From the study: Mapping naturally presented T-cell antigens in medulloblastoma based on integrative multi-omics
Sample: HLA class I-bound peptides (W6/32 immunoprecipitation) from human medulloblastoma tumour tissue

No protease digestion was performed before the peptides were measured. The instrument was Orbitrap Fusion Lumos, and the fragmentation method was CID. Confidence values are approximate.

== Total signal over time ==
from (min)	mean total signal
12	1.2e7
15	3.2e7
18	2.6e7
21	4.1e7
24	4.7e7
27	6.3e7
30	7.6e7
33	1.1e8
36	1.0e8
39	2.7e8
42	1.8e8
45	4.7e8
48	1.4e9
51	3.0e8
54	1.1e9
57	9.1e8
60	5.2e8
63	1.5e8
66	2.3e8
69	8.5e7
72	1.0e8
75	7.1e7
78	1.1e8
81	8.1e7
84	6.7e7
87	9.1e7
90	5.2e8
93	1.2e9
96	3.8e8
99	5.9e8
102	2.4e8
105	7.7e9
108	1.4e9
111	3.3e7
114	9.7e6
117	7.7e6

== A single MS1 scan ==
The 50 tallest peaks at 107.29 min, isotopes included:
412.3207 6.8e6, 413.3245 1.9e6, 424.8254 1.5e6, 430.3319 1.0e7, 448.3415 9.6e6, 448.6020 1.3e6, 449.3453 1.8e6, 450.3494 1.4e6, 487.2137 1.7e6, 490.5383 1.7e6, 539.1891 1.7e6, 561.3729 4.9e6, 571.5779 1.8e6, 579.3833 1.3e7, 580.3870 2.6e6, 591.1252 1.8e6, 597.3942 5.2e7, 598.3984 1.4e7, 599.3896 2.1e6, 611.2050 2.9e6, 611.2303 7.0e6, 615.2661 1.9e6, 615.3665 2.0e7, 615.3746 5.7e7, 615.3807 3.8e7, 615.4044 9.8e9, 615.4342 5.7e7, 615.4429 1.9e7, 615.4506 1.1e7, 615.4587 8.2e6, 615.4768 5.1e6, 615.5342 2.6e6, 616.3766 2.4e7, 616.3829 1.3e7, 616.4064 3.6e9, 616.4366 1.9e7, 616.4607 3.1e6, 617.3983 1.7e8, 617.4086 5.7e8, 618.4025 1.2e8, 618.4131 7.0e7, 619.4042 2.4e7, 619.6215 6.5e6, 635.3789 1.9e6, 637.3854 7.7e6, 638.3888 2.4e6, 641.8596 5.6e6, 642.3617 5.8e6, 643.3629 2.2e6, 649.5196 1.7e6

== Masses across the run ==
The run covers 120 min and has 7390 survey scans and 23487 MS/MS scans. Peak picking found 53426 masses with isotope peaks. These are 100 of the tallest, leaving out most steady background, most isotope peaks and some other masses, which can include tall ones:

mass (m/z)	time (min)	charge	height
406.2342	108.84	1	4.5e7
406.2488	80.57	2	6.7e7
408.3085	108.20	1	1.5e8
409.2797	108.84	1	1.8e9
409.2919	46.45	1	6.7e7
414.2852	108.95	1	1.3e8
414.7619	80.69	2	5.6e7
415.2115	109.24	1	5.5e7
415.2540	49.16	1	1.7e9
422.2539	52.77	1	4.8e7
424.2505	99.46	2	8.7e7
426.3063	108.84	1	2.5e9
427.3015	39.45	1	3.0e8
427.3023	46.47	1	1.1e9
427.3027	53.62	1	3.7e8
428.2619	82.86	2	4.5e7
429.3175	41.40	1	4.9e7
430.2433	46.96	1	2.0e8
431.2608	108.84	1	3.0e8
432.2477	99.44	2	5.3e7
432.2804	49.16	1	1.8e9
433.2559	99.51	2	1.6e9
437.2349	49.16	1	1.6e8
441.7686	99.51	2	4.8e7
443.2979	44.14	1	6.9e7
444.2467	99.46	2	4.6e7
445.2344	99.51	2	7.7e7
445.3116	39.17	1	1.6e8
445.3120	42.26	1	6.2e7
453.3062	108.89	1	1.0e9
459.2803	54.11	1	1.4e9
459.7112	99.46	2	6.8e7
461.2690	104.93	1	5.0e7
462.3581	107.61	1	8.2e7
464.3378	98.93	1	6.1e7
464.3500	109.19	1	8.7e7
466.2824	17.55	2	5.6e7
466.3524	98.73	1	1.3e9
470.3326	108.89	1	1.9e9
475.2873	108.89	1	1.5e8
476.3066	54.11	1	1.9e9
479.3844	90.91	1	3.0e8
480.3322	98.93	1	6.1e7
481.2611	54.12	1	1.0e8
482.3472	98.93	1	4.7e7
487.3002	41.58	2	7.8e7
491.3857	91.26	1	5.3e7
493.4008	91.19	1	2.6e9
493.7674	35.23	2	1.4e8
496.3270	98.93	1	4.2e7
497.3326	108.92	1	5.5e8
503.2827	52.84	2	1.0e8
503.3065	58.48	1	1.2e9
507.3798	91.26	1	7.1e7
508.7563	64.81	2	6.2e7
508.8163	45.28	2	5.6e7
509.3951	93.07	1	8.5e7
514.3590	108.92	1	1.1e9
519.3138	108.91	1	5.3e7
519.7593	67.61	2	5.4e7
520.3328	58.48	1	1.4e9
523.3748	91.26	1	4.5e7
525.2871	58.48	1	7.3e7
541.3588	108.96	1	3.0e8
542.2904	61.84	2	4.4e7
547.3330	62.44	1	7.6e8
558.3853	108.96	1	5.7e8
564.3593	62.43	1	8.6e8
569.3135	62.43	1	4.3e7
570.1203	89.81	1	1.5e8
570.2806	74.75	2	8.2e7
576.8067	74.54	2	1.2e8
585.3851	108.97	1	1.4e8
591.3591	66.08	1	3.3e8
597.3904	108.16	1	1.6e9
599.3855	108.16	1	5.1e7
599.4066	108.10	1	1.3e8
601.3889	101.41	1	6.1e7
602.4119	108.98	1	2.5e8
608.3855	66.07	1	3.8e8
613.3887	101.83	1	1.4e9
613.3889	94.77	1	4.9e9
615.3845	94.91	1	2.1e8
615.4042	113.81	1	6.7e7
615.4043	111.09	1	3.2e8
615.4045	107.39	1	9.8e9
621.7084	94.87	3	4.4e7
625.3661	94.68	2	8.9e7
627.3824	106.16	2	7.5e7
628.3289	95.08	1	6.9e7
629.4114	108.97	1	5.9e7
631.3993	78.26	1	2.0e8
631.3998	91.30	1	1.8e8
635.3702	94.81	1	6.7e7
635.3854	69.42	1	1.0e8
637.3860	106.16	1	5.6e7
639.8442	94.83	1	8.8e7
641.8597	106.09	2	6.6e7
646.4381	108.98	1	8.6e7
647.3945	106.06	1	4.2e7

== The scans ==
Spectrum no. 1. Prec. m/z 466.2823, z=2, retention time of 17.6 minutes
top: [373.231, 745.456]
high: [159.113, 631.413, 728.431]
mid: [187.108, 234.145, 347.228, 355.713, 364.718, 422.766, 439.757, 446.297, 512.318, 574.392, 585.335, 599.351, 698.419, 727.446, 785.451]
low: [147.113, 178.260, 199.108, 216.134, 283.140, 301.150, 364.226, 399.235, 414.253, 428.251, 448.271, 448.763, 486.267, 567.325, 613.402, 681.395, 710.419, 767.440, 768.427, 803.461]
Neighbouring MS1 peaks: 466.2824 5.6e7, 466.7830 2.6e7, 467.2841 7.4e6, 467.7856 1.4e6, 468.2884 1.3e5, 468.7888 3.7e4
Candidate peptides:
#1 SVNGKVLSK - almost certain, 99%
Fragment ions: 745.456 = y(7) | 373.231 = y(7)++ | 159.113 = a(2) | 631.413 = y(6) | 728.431 = y(7)-NH3 | 364.718 = y(7)-NH3++ | 446.297 = y(4) | 187.108 = b(2) | 698.419 = b(7) | 727.446 = y(7)-H2O | 234.145 = y(2) | 422.766 = y(8)++ | 347.228 = y(3) | 785.451 = b(8) | 574.392 = y(5) | 585.335 = b(6) | 216.134 = y(2)-H2O | 613.402 = y(6)-H2O | 283.140 = b(3)-H2O | 364.226 = y(7)-H2O++ | 147.113 = y(1) | 414.253 = y(8)-NH3++ | 486.267 = b(5) | 567.325 = b(6)-H2O | 301.150 = b(3) | 681.395 = b(7)-NH3 | 768.427 = b(8)-NH3 | 767.440 = b(8)-H2O | 399.235 = int. VNGK

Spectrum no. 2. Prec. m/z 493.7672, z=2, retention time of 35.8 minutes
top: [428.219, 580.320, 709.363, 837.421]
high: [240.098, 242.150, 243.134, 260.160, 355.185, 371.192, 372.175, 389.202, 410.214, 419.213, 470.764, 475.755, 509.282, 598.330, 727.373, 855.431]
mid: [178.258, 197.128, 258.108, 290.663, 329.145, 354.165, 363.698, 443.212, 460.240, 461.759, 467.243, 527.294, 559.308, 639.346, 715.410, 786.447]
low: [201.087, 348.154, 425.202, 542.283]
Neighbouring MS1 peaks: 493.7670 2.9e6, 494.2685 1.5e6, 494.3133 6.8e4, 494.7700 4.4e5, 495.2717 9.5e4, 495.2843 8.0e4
Candidate peptides:
#1 EAAGLREQL - highly likely, 90%
#2 EAAGRLEQL - less likely, 5%
Fragment ions (top candidate): 580.320 = b(6)-H2O | 837.421 = b(8)-H2O | 709.363 = b(7)-H2O | 428.219 = b(8)++ | 419.213 = b(8)-H2O++ | 727.373 = b(7) | 598.330 = b(6) | 260.160 = y(2) | 355.185 = b(7)-H2O++ | 389.202 = y(3) | 242.150 = y(2)-H2O | 243.134 = y(2)-NH3 | 372.175 = y(3)-NH3 | 240.098 = int. EQ-H2O | 855.431 = b(8) | 371.192 = y(3)-H2O | 258.108 = int. EQ | 290.663 = b(6)-H2O++ | 786.447 = y(7) | 527.294 = y(4)-H2O | 329.145 = b(4) | 715.410 = y(6) | 201.087 = b(2)

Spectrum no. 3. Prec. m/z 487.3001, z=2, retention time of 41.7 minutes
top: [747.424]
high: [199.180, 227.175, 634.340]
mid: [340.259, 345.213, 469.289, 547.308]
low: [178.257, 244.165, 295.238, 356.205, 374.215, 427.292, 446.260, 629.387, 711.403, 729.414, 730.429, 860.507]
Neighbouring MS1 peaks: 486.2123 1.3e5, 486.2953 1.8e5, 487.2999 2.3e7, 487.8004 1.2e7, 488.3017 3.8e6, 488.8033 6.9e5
Candidate peptides:
#1 ILISTTTPK - almost certain, 99%
Fragment ions: 747.424 = y(7) | 634.340 = y(6) | 227.175 = b(2) | 199.180 = a(2) | 340.259 = b(3) | 345.213 = y(3) | 547.308 = y(5) | 860.507 = y(8) | 446.260 = y(4) | 374.215 = y(7)++ | 729.414 = y(7)-H2O | 244.165 = y(2) | 427.292 = b(4) | 629.387 = b(6) | 730.429 = b(7)

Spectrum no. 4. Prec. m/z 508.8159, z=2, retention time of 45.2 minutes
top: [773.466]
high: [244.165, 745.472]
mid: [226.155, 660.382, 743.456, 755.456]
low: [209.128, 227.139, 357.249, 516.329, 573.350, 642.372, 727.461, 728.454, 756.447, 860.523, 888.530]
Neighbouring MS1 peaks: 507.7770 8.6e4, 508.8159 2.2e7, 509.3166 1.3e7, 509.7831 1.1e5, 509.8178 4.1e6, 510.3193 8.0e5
Candidate peptides:
#1 RLFVGSIPK - almost certain, 99%
Fragment ions: 773.466 = b(7) | 244.165 = y(2) | 745.472 = a(7) | 226.155 = y(2)-H2O | 660.382 = b(6) | 755.456 = b(7)-H2O | 756.447 = b(7)-NH3 | 642.372 = b(6)-H2O | 860.523 = y(8) | 516.329 = b(4) | 573.350 = b(5) | 227.139 = y(2)-NH3 | 357.249 = y(3)

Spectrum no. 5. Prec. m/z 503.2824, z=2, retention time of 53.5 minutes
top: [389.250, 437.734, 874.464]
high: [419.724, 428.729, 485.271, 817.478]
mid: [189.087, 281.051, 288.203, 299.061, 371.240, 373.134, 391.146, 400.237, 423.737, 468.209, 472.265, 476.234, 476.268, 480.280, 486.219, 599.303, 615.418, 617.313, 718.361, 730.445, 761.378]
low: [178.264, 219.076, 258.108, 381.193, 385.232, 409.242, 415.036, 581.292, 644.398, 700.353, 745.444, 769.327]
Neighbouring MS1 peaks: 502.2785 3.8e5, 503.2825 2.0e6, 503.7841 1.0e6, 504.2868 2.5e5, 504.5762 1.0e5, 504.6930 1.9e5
Candidate peptides:
#1 STSDIITRI - almost certain, 99%
Fragment ions: 437.734 = b(8)++ | 874.464 = b(8) | 389.250 = y(3) | 428.729 = b(8)-H2O++ | 817.478 = y(7) | 400.237 = y(7)-H2O++ | 288.203 = y(2) | 486.219 = b(5)-H2O | 617.313 = b(6) | 615.418 = y(5) | 730.445 = y(6) | 391.146 = b(4) | 718.361 = b(7) | 373.134 = b(4)-H2O | 189.087 = b(2) | 371.240 = y(3)-H2O | 599.303 = b(6)-H2O | 409.242 = y(7)++ | 700.353 = b(7)-H2O | 258.108 = b(3)-H2O

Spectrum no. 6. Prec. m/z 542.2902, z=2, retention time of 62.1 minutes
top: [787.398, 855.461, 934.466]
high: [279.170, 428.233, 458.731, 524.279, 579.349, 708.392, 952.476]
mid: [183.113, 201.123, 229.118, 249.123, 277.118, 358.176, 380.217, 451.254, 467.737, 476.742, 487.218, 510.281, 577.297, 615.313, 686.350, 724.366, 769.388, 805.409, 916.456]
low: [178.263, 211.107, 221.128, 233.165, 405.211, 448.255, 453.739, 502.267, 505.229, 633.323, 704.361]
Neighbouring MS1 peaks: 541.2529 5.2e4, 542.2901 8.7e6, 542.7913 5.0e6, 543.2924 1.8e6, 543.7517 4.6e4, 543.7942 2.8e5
Candidate peptides:
#1 EVFEKATFI - almost certain, 99%
Fragment ions: 934.466 = b(8)-H2O | 787.398 = b(7)-H2O | 855.461 = y(7) | 279.170 = y(2) | 579.349 = y(5) | 428.233 = y(7)++ | 708.392 = y(6) | 952.476 = b(8) | 487.218 = b(4)-H2O | 686.350 = b(6)-H2O | 277.118 = int. FE | 805.409 = b(7) | 358.176 = b(3)-H2O | 380.217 = y(3) | 229.118 = b(2) | 451.254 = y(4) | 201.123 = a(2) | 615.313 = b(5)-H2O | 467.737 = b(8)-H2O++ | 476.742 = b(8)++ | 249.123 = int. TF | 448.255 = int. KATF | 211.107 = b(2)-H2O | 221.128 = int. TF-CO | 505.229 = b(4) | 704.361 = b(6) | 405.211 = int. FEK | 633.323 = b(5)

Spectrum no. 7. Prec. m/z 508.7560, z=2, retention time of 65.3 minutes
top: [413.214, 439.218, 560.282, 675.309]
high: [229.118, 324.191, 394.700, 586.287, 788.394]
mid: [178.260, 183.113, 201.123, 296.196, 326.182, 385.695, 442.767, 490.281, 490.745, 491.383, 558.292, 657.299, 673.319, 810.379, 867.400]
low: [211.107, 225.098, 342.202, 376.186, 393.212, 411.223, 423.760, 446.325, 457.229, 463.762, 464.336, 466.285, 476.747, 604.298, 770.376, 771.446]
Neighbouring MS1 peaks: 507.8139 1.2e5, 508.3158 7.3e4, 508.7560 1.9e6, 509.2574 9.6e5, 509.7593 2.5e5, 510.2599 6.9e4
Candidate peptides:
#1 EVIDFSHGL - almost certain, 99%
Fragment ions: 675.309 = y(6) | 413.214 = y(4) | 560.282 = y(5) | 439.218 = b(4)-H2O | 394.700 = y(7)++ | 586.287 = b(5)-H2O | 788.394 = y(7) | 324.191 = b(3)-H2O | 229.118 = b(2) | 385.695 = y(7)-H2O++ | 326.182 = y(3) | 201.123 = a(2) | 657.299 = y(6)-H2O | 673.319 = b(6)-H2O | 810.379 = b(7)-H2O | 867.400 = b(8)-H2O | 211.107 = b(2)-H2O | 376.186 = int. IDF | 342.202 = b(3) | 225.098 = int. SH | 457.229 = b(4) | 604.298 = b(5) | 770.376 = y(7)-H2O

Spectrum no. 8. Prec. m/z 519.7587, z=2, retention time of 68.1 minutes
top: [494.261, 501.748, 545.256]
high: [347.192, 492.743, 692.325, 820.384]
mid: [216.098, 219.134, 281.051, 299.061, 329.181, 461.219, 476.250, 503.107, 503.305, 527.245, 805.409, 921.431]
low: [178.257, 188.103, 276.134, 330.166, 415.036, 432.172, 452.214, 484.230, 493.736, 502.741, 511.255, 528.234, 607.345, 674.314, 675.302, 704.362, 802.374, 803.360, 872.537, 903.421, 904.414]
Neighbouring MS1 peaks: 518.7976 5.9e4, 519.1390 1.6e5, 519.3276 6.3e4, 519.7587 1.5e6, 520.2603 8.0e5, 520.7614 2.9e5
Candidate peptides:
#1 NTTDIFQTV - almost certain, 99%
Fragment ions: 545.256 = b(5) | 494.261 = y(4) | 692.325 = b(6) | 347.192 = y(3) | 820.384 = b(7) | 805.409 = y(7)-H2O | 527.245 = b(5)-H2O | 476.250 = y(4)-H2O | 219.134 = y(2) | 921.431 = b(8) | 216.098 = b(2) | 329.181 = y(3)-H2O | 432.172 = b(4) | 674.314 = b(6)-H2O | 704.362 = y(6)-H2O | 675.302 = b(6)-NH3 | 330.166 = y(3)-NH3 | 528.234 = b(5)-NH3 | 276.134 = int. FQ | 803.360 = b(7)-NH3 | 802.374 = b(7)-H2O | 903.421 = b(8)-H2O | 607.345 = y(5) | 188.103 = a(2)

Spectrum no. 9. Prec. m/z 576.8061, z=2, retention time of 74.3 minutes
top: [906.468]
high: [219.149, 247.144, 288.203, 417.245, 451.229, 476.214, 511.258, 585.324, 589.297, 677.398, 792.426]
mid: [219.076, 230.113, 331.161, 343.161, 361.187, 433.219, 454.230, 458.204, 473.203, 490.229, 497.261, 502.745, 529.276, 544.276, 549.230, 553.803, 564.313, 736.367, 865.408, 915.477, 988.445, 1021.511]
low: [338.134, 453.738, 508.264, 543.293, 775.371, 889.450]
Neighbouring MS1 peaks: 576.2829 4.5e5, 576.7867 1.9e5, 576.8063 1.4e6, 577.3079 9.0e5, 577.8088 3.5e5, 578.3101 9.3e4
Candidate peptides:
#1 FVNDIFERI - almost certain, 99%
Fragment ions: 906.468 = y(7) | 511.258 = b(8)++ | 792.426 = y(6) | 219.149 = a(2) | 677.398 = y(5) | 589.297 = b(5) | 476.214 = b(4) | 417.245 = y(3) | 288.203 = y(2) | 247.144 = b(2) | 564.313 = y(4) | 502.745 = b(8)-NH3++ | 433.219 = int. FER | 361.187 = b(3) | 736.367 = b(6) | 1021.511 = b(8) | 490.229 = int. NDIF | 865.408 = b(7) | 343.161 = int. NDI | 458.204 = b(4)-H2O | 453.738 = y(7)++

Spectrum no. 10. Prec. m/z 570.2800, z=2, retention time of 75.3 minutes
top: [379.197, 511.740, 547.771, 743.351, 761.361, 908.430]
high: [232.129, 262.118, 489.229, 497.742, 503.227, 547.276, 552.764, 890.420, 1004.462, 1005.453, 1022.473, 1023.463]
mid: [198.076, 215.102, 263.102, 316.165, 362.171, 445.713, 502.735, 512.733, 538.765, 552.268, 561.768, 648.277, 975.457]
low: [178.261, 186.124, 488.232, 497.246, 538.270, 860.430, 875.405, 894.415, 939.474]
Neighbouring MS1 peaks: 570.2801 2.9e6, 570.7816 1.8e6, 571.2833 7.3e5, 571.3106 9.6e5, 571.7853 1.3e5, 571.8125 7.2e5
Candidate peptides:
#1 EAFHYIFNV - almost certain, 99%
Fragment ions: 761.361 = b(6) | 743.351 = b(6)-H2O | 908.430 = b(7) | 511.740 = b(8)++ | 379.197 = y(3) | 1005.453 = b(8)-NH3 | 503.227 = b(8)-NH3++ | 890.420 = b(7)-H2O | 262.118 = int. FN | 232.129 = y(2) | 1004.462 = b(8)-H2O | 1022.473 = b(8) | 502.735 = b(8)-H2O++ | 362.171 = y(3)-NH3 | 561.768 = precursor-NH3++ | 215.102 = y(2)-NH3 | 445.713 = b(7)-H2O++ | 648.277 = b(5) | 497.246 = y(8)-NH3++ | 939.474 = y(7)

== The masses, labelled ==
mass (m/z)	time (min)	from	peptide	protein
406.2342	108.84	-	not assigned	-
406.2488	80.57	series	probably an ethoxylated polymer, in a series with steps of C2H4O	-
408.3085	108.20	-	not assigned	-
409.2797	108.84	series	probably an ethoxylated polymer, in a series with steps of C2H4O	-
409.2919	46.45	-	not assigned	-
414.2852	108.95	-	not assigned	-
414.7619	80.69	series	probably an ethoxylated polymer, in a series with steps of C2H4O	-
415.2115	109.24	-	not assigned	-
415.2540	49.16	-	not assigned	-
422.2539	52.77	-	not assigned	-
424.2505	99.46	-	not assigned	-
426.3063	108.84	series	probably an ethoxylated polymer, in a series with steps of C2H4O	-
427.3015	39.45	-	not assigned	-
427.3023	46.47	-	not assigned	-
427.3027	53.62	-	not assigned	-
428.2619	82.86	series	probably an ethoxylated polymer, in a series with steps of C2H4O	-
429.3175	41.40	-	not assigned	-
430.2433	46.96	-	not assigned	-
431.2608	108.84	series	probably an ethoxylated polymer, in a series with steps of C2H4O	-
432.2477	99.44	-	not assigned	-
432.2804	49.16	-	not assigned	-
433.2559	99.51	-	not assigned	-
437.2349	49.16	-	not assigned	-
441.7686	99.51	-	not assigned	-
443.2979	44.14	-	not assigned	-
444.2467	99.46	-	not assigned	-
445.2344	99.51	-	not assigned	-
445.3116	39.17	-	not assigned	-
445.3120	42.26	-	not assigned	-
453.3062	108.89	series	probably an ethoxylated polymer, in a series with steps of C2H4O	-
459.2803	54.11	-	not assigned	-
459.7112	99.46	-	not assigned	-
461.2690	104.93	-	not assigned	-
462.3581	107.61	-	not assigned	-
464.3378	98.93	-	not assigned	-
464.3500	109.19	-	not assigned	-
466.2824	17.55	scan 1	SVNGKVLSK	NOMO1 (or a close relative)
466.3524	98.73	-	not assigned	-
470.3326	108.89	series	probably an ethoxylated polymer, in a series with steps of C2H4O	-
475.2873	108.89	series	probably an ethoxylated polymer, in a series with steps of C2H4O	-
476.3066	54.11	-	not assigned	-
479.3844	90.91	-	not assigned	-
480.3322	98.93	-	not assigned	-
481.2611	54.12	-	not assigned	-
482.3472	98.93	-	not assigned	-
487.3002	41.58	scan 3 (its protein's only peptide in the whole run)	ILISTTTPK	MRLN (rests on one peptide)
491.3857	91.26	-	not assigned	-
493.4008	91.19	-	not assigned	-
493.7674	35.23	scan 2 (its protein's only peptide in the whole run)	EAAGLREQL	MYH14 (rests on one peptide)
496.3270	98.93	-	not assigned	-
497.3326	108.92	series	probably an ethoxylated polymer, in a series with steps of C2H4O	-
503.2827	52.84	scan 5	STSDIITRI	PCYT1A (or a close relative)
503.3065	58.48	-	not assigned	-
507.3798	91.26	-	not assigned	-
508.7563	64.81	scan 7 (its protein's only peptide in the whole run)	EVIDFSHGL	ABHD17B (or a close relative) (rests on one peptide)
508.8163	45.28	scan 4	RLFVGSIPK	HNRNPR (or a close relative)
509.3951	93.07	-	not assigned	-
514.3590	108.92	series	probably an ethoxylated polymer, in a series with steps of C2H4O	-
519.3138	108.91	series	probably an ethoxylated polymer, in a series with steps of C2H4O	-
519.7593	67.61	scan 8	NTTDIFQTV	TAGLN2
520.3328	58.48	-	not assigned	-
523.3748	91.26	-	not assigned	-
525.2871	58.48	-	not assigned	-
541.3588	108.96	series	probably an ethoxylated polymer, in a series with steps of C2H4O	-
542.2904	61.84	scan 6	EVFEKATFI	NCL
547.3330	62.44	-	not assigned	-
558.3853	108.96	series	probably an ethoxylated polymer, in a series with steps of C2H4O	-
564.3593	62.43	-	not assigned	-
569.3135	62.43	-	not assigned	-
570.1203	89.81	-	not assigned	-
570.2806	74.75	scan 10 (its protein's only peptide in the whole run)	EAFHYIFNV	ADD3 (rests on one peptide)
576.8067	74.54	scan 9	FVNDIFERI	H2BC12 (or a close relative)
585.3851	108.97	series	probably an ethoxylated polymer, in a series with steps of C2H4O	-
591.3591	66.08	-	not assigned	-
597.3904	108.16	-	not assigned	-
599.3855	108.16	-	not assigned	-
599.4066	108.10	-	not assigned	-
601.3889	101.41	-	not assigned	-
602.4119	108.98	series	probably an ethoxylated polymer, in a series with steps of C2H4O	-
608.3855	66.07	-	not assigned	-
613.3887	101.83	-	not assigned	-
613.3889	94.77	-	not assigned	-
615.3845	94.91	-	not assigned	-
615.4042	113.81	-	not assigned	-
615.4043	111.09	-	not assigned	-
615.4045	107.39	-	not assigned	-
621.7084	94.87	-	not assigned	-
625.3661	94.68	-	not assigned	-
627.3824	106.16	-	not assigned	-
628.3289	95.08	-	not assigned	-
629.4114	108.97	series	probably an ethoxylated polymer, in a series with steps of C2H4O	-
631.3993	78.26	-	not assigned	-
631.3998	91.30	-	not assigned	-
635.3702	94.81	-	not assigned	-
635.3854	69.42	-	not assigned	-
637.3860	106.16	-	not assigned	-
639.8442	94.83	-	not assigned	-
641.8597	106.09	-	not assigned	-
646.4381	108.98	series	probably an ethoxylated polymer, in a series with steps of C2H4O	-
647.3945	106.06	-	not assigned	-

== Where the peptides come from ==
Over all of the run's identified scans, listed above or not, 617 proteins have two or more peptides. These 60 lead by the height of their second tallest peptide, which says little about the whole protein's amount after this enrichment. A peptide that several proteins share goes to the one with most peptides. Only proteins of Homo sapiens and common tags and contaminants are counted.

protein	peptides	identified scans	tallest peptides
Elongation factor 2 (EEF2, P13639)	8	28	3.3e7 1.3e7 2.3e6
Vimentin (VIM, P08670)	14	68	2.3e7 8.8e6 8.2e6
Splicing factor 3B subunit 1 (SF3B1, O75533)	5	22	2.0e7 7.9e6 6.3e6
Protein transport protein Sec31A (SEC31A, O94979)	3	7	7.2e6 7.0e6 0
von Willebrand factor (VWF, P04275)	8	39	1.8e7 6.9e6 6.1e6
Heat shock protein HSP 90-beta (HSP90AB1, P08238)	6	32	8.3e6 6.2e6 2.2e6
Nesprin-2 (SYNE2, Q8WXH0)	9	21	1.1e7 5.0e6 5.2e5
Transgelin-2 (TAGLN2, P37802)	2	13	5.4e7 4.7e6
Collagen alpha-3(VI) chain (COL6A3, P12111)	7	17	4.8e6 4.4e6 4.0e6
Spectrin beta chain, non-erythrocytic 1 (SPTBN1, Q01082)	7	21	6.5e6 4.3e6 2.0e6
Filamin-A (FLNA, P21333)	8	24	7.4e6 4.2e6 1.6e6
Histone H2B type 1-K (H2BC12, O60814) (or a close relative)	7	137	1.2e8 4.1e6 2.7e6
BOS complex subunit NOMO1 (NOMO1, Q15155) (or a close relative)	6	35	5.6e7 4.1e6 2.7e5
Ubiquitin-ribosomal protein eS31 fusion protein (RPS27A, P62979) (or a close relative)	5	24	9.5e6 4.1e6 5.9e5
Probable ATP-dependent RNA helicase DDX5 (DDX5, P17844)	5	19	7.0e6 4.1e6 2.8e6
Alpha-ketoglutarate-dependent dioxygenase FTO (FTO, Q9C0B1)	2	8	4.9e6 3.7e6
Catenin beta-1 (CTNNB1, P35222)	12	31	1.2e7 3.5e6 1.4e6
Actin, cytoplasmic 2 (ACTG1, P63261)	11	45	3.3e6 3.1e6 1.0e6
Microtubule-associated protein 1B (MAP1B, P46821)	4	20	7.4e6 3.1e6 2.8e6
Clathrin heavy chain 1 (CLTC, Q00610)	14	42	3.9e6 3.0e6 1.8e6
Fructose-bisphosphate aldolase A (ALDOA, P04075)	3	10	3.0e6 2.9e6 1.5e6
DNA damage-binding protein 1 (DDB1, Q16531)	8	21	2.4e7 2.8e6 2.0e6
Poly [ADP-ribose] polymerase 1 (PARP1, P09874)	6	21	3.3e6 2.8e6 1.7e6
Protein virilizer homolog (VIRMA, Q69YN4)	4	18	4.1e6 2.7e6 1.0e6
Polypyrimidine tract-binding protein 1 (PTBP1, P26599)	3	15	6.6e6 2.6e6 1.8e5
MOB kinase activator 1A (MOB1A, Q9H8S9) (or a close relative)	5	29	3.0e7 2.4e6 1.4e6
Collagen alpha-2(VI) chain (COL6A2, P12110)	4	12	4.7e6 2.4e6 3.4e5
Nucleolin (NCL, P19338)	9	31	4.4e7 2.3e6 4.6e5
Lysine-specific histone demethylase 1A (KDM1A, O60341)	3	18	2.4e6 2.3e6 5.0e4
Perilipin-2 (PLIN2, Q99541)	5	15	5.5e6 2.2e6 4.5e5
Double-stranded RNA-specific adenosine deaminase (ADAR, P55265)	2	8	4.5e6 2.2e6
Dynein light chain Tctex-type 1 (DYNLT1, P63172)	2	6	8.1e6 2.2e6
Regulator of G-protein signaling 5 (RGS5, O15539)	5	13	2.4e6 2.1e6 3.6e5
Cyclin-dependent kinase 6 (CDK6, Q00534)	6	18	1.3e7 1.9e6 1.0e6
Transcription elongation factor SPT5 (SUPT5H, O00267)	3	12	1.2e7 1.9e6 9.6e5
Isoleucine--tRNA ligase, cytoplasmic (IARS1, P41252)	3	7	2.0e6 1.8e6 1.2e5
Apolipoprotein A-II (APOA2, P02652)	3	7	2.9e6 1.6e6 3.0e5
Neuroblast differentiation-associated protein AHNAK (AHNAK, Q09666)	3	6	1.3e7 1.6e6 7.4e4
U5 small nuclear ribonucleoprotein 200 kDa helicase (SNRNP200, O75643)	5	25	2.1e7 1.5e6 1.0e6
Prelamin-A/C (LMNA, P02545)	7	19	2.6e6 1.5e6 9.8e5
Kinesin-like protein KIF1A (KIF1A, Q12756)	5	10	1.8e6 1.5e6 5.4e5
Collagen alpha-2(I) chain (COL1A2, P08123)	2	8	1.9e6 1.5e6
Far upstream element-binding protein 3 (FUBP3, Q96I24)	2	6	2.8e6 1.5e6
Talin-1 (TLN1, Q9Y490)	11	29	1.1e7 1.4e6 7.8e5
HLA class I histocompatibility antigen, A alpha chain (HLA-A, P04439)	2	19	8.8e6 1.4e6
Heterogeneous nuclear ribonucleoprotein F (HNRNPF, P52597)	4	17	7.4e6 1.4e6 2.7e5
Myosin light polypeptide 6 (MYL6, P60660)	4	14	3.0e6 1.4e6 7.9e5
Coatomer subunit beta' (COPB2, P35606)	4	11	1.7e6 1.4e6 4.4e5
Non-POU domain-containing octamer-binding protein (NONO, Q15233)	5	10	2.2e6 1.4e6 8.7e5
Trafficking protein particle complex subunit 3 (TRAPPC3, O43617)	2	8	1.2e7 1.4e6
Derlin-1 (DERL1, Q9BUN8)	2	7	3.6e6 1.4e6
Transcription factor BTF3 (BTF3, P20290)	2	24	2.5e6 1.3e6
Serine/threonine-protein kinase TBK1 (TBK1, Q9UHD2)	4	15	1.2e7 1.3e6 1.1e6
Long-chain-fatty-acid--CoA ligase 4 (ACSL4, O60488)	3	9	1.3e6 1.3e6 7.2e5
Platelet-derived growth factor receptor alpha (PDGFRA, P16234)	3	9	2.2e6 1.3e6 6.4e5
V-type proton ATPase catalytic subunit A (ATP6V1A, P38606)	2	5	2.9e6 1.3e6
Basement membrane-specific heparan sulfate proteoglycan core protein (HSPG2, P98160)	6	10	1.4e6 1.2e6 4.6e5
Transcription elongation factor SPT6 (SUPT6H, Q7KZ85)	4	10	1.3e6 1.2e6 6.6e4
Mineralization regulator ANKH (ANKH, Q9HCJ1)	2	10	1.8e7 1.2e6
F-box/LRR-repeat protein 3 (FBXL3, Q9UKT7)	2	6	1.3e6 1.2e6